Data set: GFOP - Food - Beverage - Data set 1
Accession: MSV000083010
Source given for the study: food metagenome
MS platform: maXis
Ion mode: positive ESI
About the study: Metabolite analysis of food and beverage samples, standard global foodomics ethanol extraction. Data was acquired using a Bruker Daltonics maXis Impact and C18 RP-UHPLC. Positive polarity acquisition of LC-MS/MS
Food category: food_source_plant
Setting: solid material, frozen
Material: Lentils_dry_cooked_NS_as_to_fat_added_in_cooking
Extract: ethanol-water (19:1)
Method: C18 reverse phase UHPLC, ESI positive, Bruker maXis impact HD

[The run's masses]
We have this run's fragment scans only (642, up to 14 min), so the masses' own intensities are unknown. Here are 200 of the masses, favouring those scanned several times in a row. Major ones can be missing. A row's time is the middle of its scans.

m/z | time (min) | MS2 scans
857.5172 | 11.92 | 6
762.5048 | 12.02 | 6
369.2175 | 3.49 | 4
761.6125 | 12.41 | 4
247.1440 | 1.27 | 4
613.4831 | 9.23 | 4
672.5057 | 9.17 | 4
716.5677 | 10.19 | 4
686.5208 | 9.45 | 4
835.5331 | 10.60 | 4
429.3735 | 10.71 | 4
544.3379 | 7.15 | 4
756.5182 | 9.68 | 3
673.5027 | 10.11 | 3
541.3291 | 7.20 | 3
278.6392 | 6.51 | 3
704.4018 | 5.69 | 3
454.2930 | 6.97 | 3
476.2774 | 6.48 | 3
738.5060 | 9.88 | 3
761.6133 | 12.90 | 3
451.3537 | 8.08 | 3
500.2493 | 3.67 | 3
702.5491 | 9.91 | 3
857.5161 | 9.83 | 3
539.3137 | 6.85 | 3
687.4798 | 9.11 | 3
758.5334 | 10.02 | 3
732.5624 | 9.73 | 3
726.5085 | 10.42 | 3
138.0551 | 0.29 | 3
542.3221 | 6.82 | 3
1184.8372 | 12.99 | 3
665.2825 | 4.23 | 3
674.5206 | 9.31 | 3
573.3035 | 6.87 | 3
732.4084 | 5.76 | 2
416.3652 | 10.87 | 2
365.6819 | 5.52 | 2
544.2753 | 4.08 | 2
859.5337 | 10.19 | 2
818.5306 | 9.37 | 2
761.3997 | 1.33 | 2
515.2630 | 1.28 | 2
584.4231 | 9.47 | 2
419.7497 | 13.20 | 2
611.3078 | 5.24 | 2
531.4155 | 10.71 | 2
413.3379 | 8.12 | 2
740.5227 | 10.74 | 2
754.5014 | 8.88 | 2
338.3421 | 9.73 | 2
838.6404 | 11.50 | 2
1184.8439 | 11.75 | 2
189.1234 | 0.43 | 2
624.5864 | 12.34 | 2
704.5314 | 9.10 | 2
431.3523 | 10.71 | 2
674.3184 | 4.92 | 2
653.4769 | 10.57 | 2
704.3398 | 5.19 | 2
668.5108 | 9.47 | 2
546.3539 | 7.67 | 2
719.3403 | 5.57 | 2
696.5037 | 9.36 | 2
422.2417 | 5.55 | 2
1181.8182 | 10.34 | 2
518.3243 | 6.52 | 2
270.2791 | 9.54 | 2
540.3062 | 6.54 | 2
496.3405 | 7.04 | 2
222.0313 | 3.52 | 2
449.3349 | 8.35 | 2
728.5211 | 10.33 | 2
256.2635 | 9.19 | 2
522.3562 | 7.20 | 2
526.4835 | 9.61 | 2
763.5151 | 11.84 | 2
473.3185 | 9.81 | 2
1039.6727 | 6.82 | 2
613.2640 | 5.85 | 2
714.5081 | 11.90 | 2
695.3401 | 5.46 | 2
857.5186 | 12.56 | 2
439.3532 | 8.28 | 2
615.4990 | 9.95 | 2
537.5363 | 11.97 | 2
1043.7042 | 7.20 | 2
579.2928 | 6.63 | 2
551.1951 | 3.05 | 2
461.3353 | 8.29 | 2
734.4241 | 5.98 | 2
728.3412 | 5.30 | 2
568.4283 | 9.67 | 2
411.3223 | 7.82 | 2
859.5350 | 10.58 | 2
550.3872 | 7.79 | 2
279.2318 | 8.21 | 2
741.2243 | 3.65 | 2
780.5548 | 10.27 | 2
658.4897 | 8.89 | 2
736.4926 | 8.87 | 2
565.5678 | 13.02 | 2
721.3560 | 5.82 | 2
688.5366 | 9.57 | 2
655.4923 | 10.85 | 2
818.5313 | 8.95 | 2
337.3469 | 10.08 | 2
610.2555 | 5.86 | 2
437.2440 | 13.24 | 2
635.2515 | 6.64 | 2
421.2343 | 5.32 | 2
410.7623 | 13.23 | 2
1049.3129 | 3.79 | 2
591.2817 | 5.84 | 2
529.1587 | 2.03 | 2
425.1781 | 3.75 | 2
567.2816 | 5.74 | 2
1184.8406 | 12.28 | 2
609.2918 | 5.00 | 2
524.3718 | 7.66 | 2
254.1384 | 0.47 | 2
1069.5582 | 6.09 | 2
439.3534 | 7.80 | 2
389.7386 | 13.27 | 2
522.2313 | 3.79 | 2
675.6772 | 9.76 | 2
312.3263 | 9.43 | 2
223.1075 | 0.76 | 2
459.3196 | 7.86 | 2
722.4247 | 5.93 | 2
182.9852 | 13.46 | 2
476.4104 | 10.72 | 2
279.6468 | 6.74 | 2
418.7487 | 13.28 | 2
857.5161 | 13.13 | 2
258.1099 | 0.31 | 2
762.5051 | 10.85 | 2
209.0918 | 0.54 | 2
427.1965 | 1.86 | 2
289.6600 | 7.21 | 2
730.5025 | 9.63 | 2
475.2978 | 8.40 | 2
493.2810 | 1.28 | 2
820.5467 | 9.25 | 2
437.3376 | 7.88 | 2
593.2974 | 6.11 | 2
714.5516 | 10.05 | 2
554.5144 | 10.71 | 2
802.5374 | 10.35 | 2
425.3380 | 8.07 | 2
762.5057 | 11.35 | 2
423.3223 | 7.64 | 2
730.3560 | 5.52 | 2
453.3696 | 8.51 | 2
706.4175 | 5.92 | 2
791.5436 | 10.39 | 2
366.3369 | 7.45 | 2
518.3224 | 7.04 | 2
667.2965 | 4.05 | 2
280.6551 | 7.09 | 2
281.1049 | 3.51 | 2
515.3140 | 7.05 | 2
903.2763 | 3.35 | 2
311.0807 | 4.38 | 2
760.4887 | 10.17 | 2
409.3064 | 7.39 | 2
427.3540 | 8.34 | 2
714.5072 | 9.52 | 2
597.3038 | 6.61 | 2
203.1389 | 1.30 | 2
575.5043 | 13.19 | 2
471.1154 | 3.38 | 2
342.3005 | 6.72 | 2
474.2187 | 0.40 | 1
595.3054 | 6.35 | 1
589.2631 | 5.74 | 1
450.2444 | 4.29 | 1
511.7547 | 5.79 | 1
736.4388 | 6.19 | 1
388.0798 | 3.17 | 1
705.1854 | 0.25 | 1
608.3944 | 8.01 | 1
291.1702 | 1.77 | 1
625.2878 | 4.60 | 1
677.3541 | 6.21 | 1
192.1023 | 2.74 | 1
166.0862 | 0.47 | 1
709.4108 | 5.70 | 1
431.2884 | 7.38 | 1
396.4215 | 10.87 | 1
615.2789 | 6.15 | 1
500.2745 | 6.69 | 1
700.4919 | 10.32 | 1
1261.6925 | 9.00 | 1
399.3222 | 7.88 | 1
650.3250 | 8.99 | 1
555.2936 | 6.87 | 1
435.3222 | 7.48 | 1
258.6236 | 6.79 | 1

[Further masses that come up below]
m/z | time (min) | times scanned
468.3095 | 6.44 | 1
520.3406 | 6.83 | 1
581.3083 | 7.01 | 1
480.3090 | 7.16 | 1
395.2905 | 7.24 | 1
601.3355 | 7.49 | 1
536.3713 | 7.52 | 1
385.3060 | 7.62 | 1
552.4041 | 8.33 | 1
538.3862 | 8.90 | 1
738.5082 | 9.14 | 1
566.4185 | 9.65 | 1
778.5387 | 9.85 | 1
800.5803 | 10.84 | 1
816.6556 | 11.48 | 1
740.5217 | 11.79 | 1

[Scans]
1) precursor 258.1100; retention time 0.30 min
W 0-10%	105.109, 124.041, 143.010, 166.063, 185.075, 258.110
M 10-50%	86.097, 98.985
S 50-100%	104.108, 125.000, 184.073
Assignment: [M+H]+, C8H20NO6P, C(OP(=O)([O-])OCC[N+](C)(C)C)C(O)CO, Glycero-3-phosphocholine [level 2].
Annotated peaks: m/z 258.110 precursor; m/z 184.073 C5H15NO4P+ phosphocholine head group; m/z 166.063 C5H13NO3P+ (*P(=O)([O-])OCC[N+](C)(C)C); m/z 125.000 C2H6O4P+ (loss of C6H15NO2); m/z 104.108 C5H14NO+ choline; m/z 98.985 H4O4P+ (loss of C8H17NO2); m/z 86.097 C5H12N+ (loss of C3H9O6P)

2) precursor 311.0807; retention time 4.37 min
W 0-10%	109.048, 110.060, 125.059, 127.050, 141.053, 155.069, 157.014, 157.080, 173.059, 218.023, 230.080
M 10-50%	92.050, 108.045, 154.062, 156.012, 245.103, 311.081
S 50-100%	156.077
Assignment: [M+H]+ of C12H14N4O4S, probably Sulfadimethoxine, COc1cc(NS(=O)(=O)c2ccc(N)cc2)nc(OC)n1.
Annotated peaks: m/z 311.081 precursor; m/z 245.103 C12H13N4O2+ (loss of H2O2S); m/z 218.023 C6H8N3O4S+ (*S(=O)(=O)Nc1cc(OC)nc(OC)n1); m/z 156.077 C6H10N3O2+ (*Nc1cc(OC)nc(OC)n1); m/z 156.012 C6H6NO2S+ (*S(=O)(=O)c1ccc(N)cc1); m/z 154.062 C6H8N3O2+ (*Nc1cc(OC)nc(OC)n1); m/z 108.045 C6H6NO+; m/z 92.050 C6H6N+ (*c1ccc(N)cc1)
Ranked candidates for C12H14N4O4S [M+H]+: Sulfadimethoxine, COc1cc(NS(=O)(=O)c2ccc(N)cc2)nc(OC)n1 (0.79); sulphamoprine, COc1cc(OC)nc(NS(=O)(=O)c2ccc(N)cc2)n1 (0.09); Sulfadoxine, COc1ncnc(NS(=O)(=O)c2ccc(N)cc2)c1OC (0.05); other (0.07)

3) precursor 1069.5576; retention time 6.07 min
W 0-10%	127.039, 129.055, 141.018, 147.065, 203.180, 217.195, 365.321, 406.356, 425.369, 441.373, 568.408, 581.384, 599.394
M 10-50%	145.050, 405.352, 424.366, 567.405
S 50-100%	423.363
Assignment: Likely Soyasaponin bg, CC1=C(O)C(=O)CC(OC2CC(C)(C)CC3C4=CCC5C6(C)CCC(OC7OC(C(=O)O)C(O)C(O)C7OC7OC(CO)C(O)C(O)C7OC7OC(C)C(O)C(O)C7O)C(C)(CO)C6CCC5(C)C4(C)CCC23C)O1 or a close isomer (C54H84O21, [M+H]+).
Annotated peaks: m/z 599.394 C36H55O7+; m/z 441.373 C30H49O2+; m/z 423.363 C30H47O+; m/z 405.352 C30H45+; m/z 365.321 C27H41+; m/z 203.180 C15H23+; m/z 147.065 C6H11O4+; m/z 145.050 C6H9O4+; m/z 141.018 C6H5O4+; m/z 129.055 C6H9O3+; m/z 127.039 C6H7O3+

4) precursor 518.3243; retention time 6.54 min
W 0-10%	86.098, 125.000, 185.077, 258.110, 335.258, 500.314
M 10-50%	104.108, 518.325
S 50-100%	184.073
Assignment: Level 3: LPC 18:3 | C26H48NO7P | [M+H]+.
Annotated peaks: m/z 518.325 precursor; m/z 500.314 C26H47NO6P+ (loss of H2O); m/z 184.073 C5H15NO4P+; m/z 125.000 C2H6O4P+; m/z 104.108 C5H14NO+

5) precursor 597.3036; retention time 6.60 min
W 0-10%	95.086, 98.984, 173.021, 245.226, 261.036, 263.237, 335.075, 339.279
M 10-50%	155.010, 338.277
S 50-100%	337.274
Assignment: A weak lead: LPI 18:2, C27H49O12P, [M+H]+.
Annotated peaks: m/z 337.274 C21H37O3+; m/z 335.075 C9H20O11P+; m/z 173.021 C3H10O6P+; m/z 155.010 C3H8O5P+

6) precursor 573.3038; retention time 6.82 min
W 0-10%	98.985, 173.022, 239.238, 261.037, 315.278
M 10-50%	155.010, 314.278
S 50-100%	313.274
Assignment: Likely the lipid LPI 16:0 (C25H49O12P, [M+H]+).
Annotated peaks: m/z 313.274 C19H37O3+; m/z 155.010 C3H8O5P+

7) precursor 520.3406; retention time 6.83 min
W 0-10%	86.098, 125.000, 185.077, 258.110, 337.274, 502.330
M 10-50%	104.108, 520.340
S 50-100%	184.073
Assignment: Level 3: LPC 18:2 | C26H50NO7P | [M+H]+.
Annotated peaks: m/z 520.340 precursor; m/z 502.330 C26H49NO6P+ (loss of H2O); m/z 184.073 C5H15NO4P+; m/z 125.000 C2H6O4P+; m/z 104.108 C5H14NO+; m/z 86.098 C5H12N+

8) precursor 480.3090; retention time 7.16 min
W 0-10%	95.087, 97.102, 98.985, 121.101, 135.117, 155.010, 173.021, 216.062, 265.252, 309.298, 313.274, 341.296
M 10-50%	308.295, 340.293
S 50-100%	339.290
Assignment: Level 3: LPE 18:1 | C23H46NO7P | [M+H]+.
Annotated peaks: m/z 339.290 C21H39O3+ (loss of C2H8NO4P); m/z 308.295 C20H38NO+ (loss of C3H9O6P)

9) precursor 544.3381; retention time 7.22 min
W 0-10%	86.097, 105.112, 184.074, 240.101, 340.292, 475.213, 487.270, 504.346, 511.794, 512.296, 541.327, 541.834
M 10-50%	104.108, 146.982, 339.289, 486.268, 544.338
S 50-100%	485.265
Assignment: Tentative: LPC 18:1 (C26H52NO7P, [M+Na]+).
Annotated peaks: m/z 485.265 C23H43NaO7P+ (loss of C3H9N); m/z 339.289 C19H40NaO3+; m/z 146.982 C2H5NaO4P+; m/z 104.108 C5H14NO+; m/z 86.097 C5H12N+

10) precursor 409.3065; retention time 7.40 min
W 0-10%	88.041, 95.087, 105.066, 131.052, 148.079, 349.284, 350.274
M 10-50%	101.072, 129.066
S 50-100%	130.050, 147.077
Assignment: A weak lead: FA 18:2 amide of glutamine, C23H40N2O4, [M+H]+.
Annotated peaks: m/z 147.077 C5H11N2O3+; m/z 130.050 C5H8NO3+; m/z 129.066 C5H9N2O2+; m/z 105.066 C3H9N2O2+; m/z 101.072 C4H9N2O+

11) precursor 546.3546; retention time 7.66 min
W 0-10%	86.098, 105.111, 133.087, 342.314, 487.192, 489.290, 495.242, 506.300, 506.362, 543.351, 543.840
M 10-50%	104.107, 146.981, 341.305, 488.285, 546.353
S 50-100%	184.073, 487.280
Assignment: Tentative: LPC 18:0 (C26H54NO7P, [M+Na]+). The spectrum gives chain length, not branching or attachment site.
Annotated peaks: m/z 546.353 precursor; m/z 487.280 C23H45NaO7P+ (loss of C3H9N); m/z 104.107 C5H14NO+

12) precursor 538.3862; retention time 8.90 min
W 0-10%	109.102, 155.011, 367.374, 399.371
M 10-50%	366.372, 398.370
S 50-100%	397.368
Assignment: Fragments are those of a lysophosphatidylethanolamine. Mass fits LPE 22:0, C27H56NO7P, as [M+H]+.
Annotated peaks: m/z 397.368 C25H49O3+ (loss of C2H8NO4P); m/z 155.011 C3H8O5P+

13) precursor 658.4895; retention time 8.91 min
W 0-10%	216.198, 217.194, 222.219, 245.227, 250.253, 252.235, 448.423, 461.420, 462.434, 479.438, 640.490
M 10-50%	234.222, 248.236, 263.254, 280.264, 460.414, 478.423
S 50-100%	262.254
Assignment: A weak lead: HexCer 30:2;O3, C36H67NO9, [M+H]+.
Annotated peaks: m/z 462.434 C30H56NO2+ (loss of C6H12O7); m/z 280.264 C18H34NO+; m/z 262.254 C18H32N+; m/z 250.253 C17H32N+; m/z 245.227 C18H29+; m/z 234.222 C16H28N+

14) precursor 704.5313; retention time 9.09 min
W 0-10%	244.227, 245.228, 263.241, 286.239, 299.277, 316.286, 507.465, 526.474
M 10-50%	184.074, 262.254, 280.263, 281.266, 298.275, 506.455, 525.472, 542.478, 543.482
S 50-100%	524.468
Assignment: A weak lead: HexCer 32:1;O4, C38H73NO10, [M+H]+.
Annotated peaks: m/z 542.478 C32H64NO5+ (loss of C6H10O5); m/z 524.468 C32H62NO4+ (loss of C6H12O6); m/z 316.286 C18H38NO3+; m/z 298.275 C18H36NO2+; m/z 286.239 C16H32NO3+; m/z 280.263 C18H34NO+; m/z 262.254 C18H32N+; m/z 245.228 C18H29+

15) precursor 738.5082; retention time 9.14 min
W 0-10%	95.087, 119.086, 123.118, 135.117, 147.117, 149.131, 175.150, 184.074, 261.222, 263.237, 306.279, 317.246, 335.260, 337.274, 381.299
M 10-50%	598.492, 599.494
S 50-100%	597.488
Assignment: PE 36:5, C41H72NO8P, [M+H]+; phosphatidylethanolamine by its class-specific fragments.
Annotated peaks: m/z 337.274 C21H37O3+; m/z 306.279 C20H36NO+; m/z 261.222 C18H29O+; m/z 135.117 C10H15+

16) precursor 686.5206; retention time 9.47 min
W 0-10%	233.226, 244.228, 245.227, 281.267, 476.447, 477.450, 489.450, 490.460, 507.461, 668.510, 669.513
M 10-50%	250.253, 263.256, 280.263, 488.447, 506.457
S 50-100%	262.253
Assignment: A weak lead: HexCer 32:2;O3, C38H71NO9, [M+H]+.
Annotated peaks: m/z 668.510 C38H70NO8+ (loss of H2O); m/z 506.457 C32H60NO3+ (loss of C6H12O6); m/z 488.447 C32H58NO2+ (loss of C6H14O7); m/z 476.447 C31H58NO2+; m/z 262.253 C18H32N+; m/z 250.253 C17H32N+; m/z 245.227 C18H29+; m/z 244.228 C14H30NO2+

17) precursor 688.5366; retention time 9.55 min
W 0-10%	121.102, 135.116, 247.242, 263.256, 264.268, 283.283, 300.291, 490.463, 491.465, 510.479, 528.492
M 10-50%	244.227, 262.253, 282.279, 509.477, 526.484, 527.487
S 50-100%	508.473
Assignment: A weak lead: HexCer 32:1;O3, C38H73NO9, [M+H]+.
Annotated peaks: m/z 526.484 C32H64NO4+ (loss of C6H10O5); m/z 508.473 C32H62NO3+ (loss of C6H12O6); m/z 490.463 C32H60NO2+ (loss of C6H14O7); m/z 262.253 C18H32N+; m/z 244.227 C14H30NO2+

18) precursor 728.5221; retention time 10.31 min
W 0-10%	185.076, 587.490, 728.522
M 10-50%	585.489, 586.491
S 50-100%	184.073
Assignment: Fragments are those of a phosphatidylcholine. Mass fits PC 32:3, C40H74NO8P, as [M+H]+.
Annotated peaks: m/z 728.522 precursor; m/z 585.489 C38H65O4+

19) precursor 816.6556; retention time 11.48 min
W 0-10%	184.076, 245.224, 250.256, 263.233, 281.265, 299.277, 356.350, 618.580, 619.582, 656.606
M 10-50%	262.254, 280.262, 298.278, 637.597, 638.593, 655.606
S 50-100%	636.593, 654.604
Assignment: A weak lead: HexCer 40:1;O4, C46H89NO10, [M+H]+.
Annotated peaks: m/z 655.606 C44H79O3+; m/z 654.604 C40H80NO5+ (loss of C6H10O5); m/z 636.593 C40H78NO4+ (loss of C6H12O6); m/z 619.582 C44H75O+; m/z 262.254 C18H32N+; m/z 184.076 C12H10NO+

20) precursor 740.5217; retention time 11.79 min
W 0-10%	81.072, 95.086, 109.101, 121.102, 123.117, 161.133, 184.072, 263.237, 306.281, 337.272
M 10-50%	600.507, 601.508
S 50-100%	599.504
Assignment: Level 3: PE 36:4 | C41H74NO8P | [M+H]+.
Annotated peaks: m/z 599.504 C39H67O4+ (loss of C2H8NO4P)

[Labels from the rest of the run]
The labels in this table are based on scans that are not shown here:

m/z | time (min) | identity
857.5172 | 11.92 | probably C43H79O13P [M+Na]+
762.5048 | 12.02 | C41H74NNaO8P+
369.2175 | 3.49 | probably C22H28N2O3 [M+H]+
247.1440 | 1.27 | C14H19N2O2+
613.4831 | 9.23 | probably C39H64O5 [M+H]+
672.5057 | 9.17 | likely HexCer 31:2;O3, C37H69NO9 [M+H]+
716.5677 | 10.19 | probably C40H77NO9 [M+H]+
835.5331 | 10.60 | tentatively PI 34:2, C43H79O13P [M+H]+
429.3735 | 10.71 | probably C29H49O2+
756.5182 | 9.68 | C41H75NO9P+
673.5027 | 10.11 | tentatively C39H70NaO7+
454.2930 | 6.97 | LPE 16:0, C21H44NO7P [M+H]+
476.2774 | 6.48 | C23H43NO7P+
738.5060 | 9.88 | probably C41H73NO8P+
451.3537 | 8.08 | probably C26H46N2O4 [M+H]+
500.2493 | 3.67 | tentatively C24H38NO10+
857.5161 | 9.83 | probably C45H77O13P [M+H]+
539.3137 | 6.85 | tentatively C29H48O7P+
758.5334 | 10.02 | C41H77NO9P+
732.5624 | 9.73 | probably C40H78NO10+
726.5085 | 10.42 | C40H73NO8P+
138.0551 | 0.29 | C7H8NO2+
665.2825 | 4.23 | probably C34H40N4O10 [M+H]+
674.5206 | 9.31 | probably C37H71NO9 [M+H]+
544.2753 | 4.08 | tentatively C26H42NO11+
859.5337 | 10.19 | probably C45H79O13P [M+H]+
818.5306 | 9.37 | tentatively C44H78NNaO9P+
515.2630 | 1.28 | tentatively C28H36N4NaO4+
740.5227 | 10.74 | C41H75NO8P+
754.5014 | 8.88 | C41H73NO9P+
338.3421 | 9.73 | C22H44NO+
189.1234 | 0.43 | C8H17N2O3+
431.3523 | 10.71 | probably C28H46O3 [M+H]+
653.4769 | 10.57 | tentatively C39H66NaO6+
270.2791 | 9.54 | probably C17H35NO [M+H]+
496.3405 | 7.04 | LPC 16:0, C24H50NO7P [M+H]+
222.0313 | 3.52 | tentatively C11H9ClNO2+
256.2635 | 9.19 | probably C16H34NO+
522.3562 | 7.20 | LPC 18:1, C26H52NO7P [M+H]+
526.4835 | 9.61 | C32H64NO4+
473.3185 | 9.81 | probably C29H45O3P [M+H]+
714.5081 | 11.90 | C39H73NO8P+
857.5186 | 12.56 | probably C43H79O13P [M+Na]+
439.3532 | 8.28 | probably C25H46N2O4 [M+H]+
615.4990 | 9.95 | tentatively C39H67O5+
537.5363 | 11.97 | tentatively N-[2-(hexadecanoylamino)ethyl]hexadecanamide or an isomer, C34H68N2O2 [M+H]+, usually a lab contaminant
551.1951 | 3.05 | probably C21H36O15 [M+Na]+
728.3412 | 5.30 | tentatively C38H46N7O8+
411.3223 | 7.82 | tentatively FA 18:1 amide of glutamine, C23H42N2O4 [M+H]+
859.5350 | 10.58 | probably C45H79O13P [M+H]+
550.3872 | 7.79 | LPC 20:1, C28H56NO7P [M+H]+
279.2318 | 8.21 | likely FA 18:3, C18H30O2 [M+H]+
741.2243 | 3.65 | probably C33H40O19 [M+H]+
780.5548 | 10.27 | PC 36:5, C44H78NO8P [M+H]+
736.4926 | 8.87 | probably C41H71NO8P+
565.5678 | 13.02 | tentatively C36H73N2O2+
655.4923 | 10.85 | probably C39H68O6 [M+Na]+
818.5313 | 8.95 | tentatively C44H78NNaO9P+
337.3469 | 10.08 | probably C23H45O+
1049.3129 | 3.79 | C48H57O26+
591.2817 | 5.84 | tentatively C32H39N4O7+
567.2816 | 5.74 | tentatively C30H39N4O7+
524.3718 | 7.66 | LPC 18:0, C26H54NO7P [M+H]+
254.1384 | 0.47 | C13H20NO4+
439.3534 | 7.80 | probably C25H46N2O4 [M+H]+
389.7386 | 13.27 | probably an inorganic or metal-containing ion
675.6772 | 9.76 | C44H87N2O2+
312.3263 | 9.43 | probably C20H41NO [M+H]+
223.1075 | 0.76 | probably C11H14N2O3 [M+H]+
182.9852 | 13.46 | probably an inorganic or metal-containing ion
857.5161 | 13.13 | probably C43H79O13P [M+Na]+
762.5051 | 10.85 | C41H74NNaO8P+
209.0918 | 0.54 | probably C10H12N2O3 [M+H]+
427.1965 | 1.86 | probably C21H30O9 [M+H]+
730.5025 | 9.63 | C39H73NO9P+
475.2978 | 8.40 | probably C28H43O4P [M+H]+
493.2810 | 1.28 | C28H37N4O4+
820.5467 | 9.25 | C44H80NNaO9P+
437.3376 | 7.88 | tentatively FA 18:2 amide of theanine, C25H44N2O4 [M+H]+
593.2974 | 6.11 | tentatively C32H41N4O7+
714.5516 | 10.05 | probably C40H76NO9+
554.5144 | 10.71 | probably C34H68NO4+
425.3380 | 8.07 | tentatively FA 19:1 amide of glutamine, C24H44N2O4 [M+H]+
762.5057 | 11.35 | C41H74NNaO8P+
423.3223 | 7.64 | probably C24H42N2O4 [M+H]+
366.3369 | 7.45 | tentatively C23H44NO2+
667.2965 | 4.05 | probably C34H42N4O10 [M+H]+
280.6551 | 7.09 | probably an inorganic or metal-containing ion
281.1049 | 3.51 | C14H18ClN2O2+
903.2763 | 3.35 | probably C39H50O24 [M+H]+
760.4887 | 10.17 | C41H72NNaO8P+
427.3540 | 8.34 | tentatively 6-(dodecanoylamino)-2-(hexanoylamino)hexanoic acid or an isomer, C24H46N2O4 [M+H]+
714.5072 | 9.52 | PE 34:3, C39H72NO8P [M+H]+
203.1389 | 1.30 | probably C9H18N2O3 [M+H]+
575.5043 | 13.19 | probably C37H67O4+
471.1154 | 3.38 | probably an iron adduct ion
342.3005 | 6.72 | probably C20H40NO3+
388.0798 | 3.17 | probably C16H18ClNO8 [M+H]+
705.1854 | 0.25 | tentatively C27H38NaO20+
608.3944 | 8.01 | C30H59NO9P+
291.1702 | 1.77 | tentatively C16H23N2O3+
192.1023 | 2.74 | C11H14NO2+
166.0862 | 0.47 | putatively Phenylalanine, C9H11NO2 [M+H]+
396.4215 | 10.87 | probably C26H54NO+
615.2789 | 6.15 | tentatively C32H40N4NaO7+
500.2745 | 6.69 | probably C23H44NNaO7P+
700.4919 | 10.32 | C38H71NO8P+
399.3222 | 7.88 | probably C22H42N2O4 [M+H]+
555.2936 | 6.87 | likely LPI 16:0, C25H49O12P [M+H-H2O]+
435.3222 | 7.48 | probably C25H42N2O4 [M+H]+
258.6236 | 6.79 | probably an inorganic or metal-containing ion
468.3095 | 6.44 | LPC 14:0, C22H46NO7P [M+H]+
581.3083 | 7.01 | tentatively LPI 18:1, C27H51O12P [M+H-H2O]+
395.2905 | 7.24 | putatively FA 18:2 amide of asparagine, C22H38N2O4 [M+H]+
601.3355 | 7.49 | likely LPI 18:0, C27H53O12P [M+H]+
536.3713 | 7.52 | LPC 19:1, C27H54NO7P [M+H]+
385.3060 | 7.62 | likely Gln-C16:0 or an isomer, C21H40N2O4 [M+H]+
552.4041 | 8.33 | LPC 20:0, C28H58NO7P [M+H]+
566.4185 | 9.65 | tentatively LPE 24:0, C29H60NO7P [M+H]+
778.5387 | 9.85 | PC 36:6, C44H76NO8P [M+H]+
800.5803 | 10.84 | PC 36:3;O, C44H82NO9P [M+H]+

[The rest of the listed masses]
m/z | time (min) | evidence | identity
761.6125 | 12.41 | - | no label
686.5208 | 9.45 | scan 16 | tentatively HexCer 32:2;O3, C38H71NO9 [M+H]+
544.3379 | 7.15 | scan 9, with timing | probably [M+Na]+ of the molecule that gives 522.3562 (LPC 18:1)
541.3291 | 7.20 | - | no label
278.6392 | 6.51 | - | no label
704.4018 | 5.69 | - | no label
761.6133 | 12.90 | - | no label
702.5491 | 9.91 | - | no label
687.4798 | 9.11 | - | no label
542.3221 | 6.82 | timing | probably [M+Na]+ of the molecule that gives 520.3406 (LPC 18:2)
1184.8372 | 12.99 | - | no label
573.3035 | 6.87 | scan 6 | likely LPI 16:0, C25H49O12P [M+H]+
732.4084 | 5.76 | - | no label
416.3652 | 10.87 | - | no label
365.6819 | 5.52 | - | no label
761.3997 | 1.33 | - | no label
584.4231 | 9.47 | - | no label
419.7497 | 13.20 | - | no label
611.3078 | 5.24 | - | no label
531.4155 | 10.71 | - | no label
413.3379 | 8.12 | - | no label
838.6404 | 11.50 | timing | probably [M+Na]+ of the molecule that gives 816.6556 (tentatively HexCer 40:1;O4)
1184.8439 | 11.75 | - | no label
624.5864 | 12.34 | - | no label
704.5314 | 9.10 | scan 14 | tentatively HexCer 32:1;O4, C38H73NO10 [M+H]+
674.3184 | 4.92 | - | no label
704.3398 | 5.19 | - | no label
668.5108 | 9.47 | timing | probably [M+H-H2O]+ of the molecule that gives 686.5208 (tentatively HexCer 32:2;O3)
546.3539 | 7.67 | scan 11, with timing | probably [M+Na]+ of the molecule that gives 524.3718 (LPC 18:0)
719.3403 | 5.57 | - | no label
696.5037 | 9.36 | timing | probably [M+Na]+ of the molecule that gives 674.5206 (C37H71NO9)
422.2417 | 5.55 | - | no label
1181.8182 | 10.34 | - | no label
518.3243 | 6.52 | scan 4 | LPC 18:3, C26H48NO7P [M+H]+
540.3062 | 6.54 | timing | probably [M+Na]+ of the molecule that gives 518.3243 (LPC 18:3)
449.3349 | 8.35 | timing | probably [M+Na]+ of the molecule that gives 427.3540 (C24H46N2O4)
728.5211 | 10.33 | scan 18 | PC 32:3, C40H74NO8P [M+H]+
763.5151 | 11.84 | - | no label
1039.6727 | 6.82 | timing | probably [2M+H]+ of the molecule that gives 520.3406 (LPC 18:2)
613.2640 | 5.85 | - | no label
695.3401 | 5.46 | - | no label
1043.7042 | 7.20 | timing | probably [2M+H]+ of the molecule that gives 522.3562 (LPC 18:1)
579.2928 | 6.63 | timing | probably [M+H-H2O]+ of the molecule that gives 597.3038 (tentatively LPI 18:2)
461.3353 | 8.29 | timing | probably [M+Na]+ of the molecule that gives 439.3532 (C25H46N2O4)
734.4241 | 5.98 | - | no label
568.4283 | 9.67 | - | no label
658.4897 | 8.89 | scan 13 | tentatively HexCer 30:2;O3, C36H67NO9 [M+H]+
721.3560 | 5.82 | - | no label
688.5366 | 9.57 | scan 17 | tentatively HexCer 32:1;O3, C38H73NO9 [M+H]+
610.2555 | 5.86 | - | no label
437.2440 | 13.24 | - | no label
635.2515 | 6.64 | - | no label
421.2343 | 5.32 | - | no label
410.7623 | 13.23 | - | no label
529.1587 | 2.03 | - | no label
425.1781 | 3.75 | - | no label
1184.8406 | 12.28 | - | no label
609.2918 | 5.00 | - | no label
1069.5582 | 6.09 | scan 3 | likely Soyasaponin bg or an isomer, C54H84O21 [M+H]+
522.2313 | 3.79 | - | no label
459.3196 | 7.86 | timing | probably [M+Na]+ of the molecule that gives 437.3376 (tentatively FA 18:2 amide of theanine)
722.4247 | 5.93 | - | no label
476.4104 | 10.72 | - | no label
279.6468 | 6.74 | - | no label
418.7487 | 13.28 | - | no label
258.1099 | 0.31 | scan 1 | putatively Glycero-3-phosphocholine, C8H20NO6P [M+H]+
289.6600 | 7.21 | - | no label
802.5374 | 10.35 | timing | probably [M+Na]+ of the molecule that gives 780.5548 (PC 36:5)
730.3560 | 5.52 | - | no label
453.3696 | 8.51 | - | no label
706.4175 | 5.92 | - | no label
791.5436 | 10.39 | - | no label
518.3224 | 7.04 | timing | probably [M+Na]+ of the molecule that gives 496.3405 (LPC 16:0)
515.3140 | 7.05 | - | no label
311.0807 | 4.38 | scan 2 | likely Sulfadimethoxine, C12H14N4O4S [M+H]+, often an added standard
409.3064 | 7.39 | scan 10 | tentatively FA 18:2 amide of glutamine, C23H40N2O4 [M+H]+
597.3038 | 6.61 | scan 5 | tentatively LPI 18:2, C27H49O12P [M+H]+
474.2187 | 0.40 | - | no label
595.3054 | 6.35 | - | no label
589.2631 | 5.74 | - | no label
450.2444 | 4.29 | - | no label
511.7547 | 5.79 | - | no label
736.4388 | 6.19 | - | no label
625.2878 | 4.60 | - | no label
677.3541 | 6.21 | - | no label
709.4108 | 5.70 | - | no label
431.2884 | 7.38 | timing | probably [M+Na]+ of the molecule that gives 409.3064 (tentatively FA 18:2 amide of glutamine)
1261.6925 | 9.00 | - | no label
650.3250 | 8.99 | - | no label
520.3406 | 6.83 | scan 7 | LPC 18:2, C26H50NO7P [M+H]+
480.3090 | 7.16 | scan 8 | LPE 18:1, C23H46NO7P [M+H]+
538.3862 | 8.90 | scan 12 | LPE 22:0, C27H56NO7P [M+H]+
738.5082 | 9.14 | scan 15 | PE 36:5, C41H72NO8P [M+H]+
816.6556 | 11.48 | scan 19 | tentatively HexCer 40:1;O4, C46H89NO10 [M+H]+
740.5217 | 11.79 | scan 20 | PE 36:4, C41H74NO8P [M+H]+

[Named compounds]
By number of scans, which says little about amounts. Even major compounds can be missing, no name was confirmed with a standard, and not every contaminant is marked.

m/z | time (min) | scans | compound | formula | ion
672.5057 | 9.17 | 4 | likely HexCer 31:2;O3 | C37H69NO9 | [M+H]+
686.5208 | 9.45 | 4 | tentatively HexCer 32:2;O3 | C38H71NO9 | [M+H]+
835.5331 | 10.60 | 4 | tentatively PI 34:2 | C43H79O13P | [M+H]+
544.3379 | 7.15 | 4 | LPC 18:1 | C26H52NO7P | probably [M+Na]+
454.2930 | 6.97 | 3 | LPE 16:0 | C21H44NO7P | [M+H]+
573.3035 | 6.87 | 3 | likely LPI 16:0 | C25H49O12P | [M+H]+
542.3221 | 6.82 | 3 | LPC 18:2 | C26H50NO7P | probably [M+Na]+
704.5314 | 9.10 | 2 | tentatively HexCer 32:1;O4 | C38H73NO10 | [M+H]+
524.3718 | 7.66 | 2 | LPC 18:0 | C26H54NO7P | [M+H]+
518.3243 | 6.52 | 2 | LPC 18:3 | C26H48NO7P | [M+H]+
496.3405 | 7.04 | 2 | LPC 16:0 | C24H50NO7P | [M+H]+
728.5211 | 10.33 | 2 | PC 32:3 | C40H74NO8P | [M+H]+
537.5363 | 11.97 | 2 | tentatively N-[2-(hexadecanoylamino)ethyl]hexadecanamide or an isomer, usually a lab contaminant | C34H68N2O2 | [M+H]+
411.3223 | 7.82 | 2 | tentatively FA 18:1 amide of glutamine | C23H42N2O4 | [M+H]+
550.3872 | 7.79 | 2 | LPC 20:1 | C28H56NO7P | [M+H]+
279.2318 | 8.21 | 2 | likely FA 18:3 | C18H30O2 | [M+H]+
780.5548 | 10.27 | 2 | PC 36:5 | C44H78NO8P | [M+H]+
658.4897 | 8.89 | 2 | tentatively HexCer 30:2;O3 | C36H67NO9 | [M+H]+
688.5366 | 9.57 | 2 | tentatively HexCer 32:1;O3 | C38H73NO9 | [M+H]+
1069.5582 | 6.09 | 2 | likely Soyasaponin bg or an isomer | C54H84O21 | [M+H]+
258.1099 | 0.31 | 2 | putatively Glycero-3-phosphocholine | C8H20NO6P | [M+H]+
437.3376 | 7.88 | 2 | tentatively FA 18:2 amide of theanine | C25H44N2O4 | [M+H]+
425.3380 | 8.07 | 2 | tentatively FA 19:1 amide of glutamine | C24H44N2O4 | [M+H]+
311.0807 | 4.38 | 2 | likely Sulfadimethoxine, often an added standard | C12H14N4O4S | [M+H]+
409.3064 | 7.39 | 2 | tentatively FA 18:2 amide of glutamine | C23H40N2O4 | [M+H]+
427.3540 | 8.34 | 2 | tentatively 6-(dodecanoylamino)-2-(hexanoylamino)hexanoic acid or an isomer | C24H46N2O4 | [M+H]+
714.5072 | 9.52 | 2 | PE 34:3 | C39H72NO8P | [M+H]+
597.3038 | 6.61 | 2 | tentatively LPI 18:2 | C27H49O12P | [M+H]+
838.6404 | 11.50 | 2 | tentatively HexCer 40:1;O4 | C46H89NO10 | probably [M+Na]+
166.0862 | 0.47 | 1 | putatively Phenylalanine | C9H11NO2 | [M+H]+
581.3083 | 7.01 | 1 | tentatively LPI 18:1 | C27H51O12P | [M+H-H2O]+
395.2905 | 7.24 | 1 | putatively FA 18:2 amide of asparagine | C22H38N2O4 | [M+H]+
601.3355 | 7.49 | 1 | likely LPI 18:0 | C27H53O12P | [M+H]+
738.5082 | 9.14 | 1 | PE 36:5 | C41H72NO8P | [M+H]+
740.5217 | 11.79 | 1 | PE 36:4 | C41H74NO8P | [M+H]+
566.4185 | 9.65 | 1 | tentatively LPE 24:0 | C29H60NO7P | [M+H]+
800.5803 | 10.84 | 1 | PC 36:3;O | C44H82NO9P | [M+H]+
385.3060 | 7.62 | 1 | likely Gln-C16:0 or an isomer | C21H40N2O4 | [M+H]+
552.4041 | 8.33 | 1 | LPC 20:0 | C28H58NO7P | [M+H]+
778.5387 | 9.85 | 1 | PC 36:6 | C44H76NO8P | [M+H]+
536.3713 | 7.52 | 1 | LPC 19:1 | C27H54NO7P | [M+H]+
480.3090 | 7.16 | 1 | LPE 18:1 | C23H46NO7P | [M+H]+
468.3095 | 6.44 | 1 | LPC 14:0 | C22H46NO7P | [M+H]+
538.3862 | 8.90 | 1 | LPE 22:0 | C27H56NO7P | [M+H]+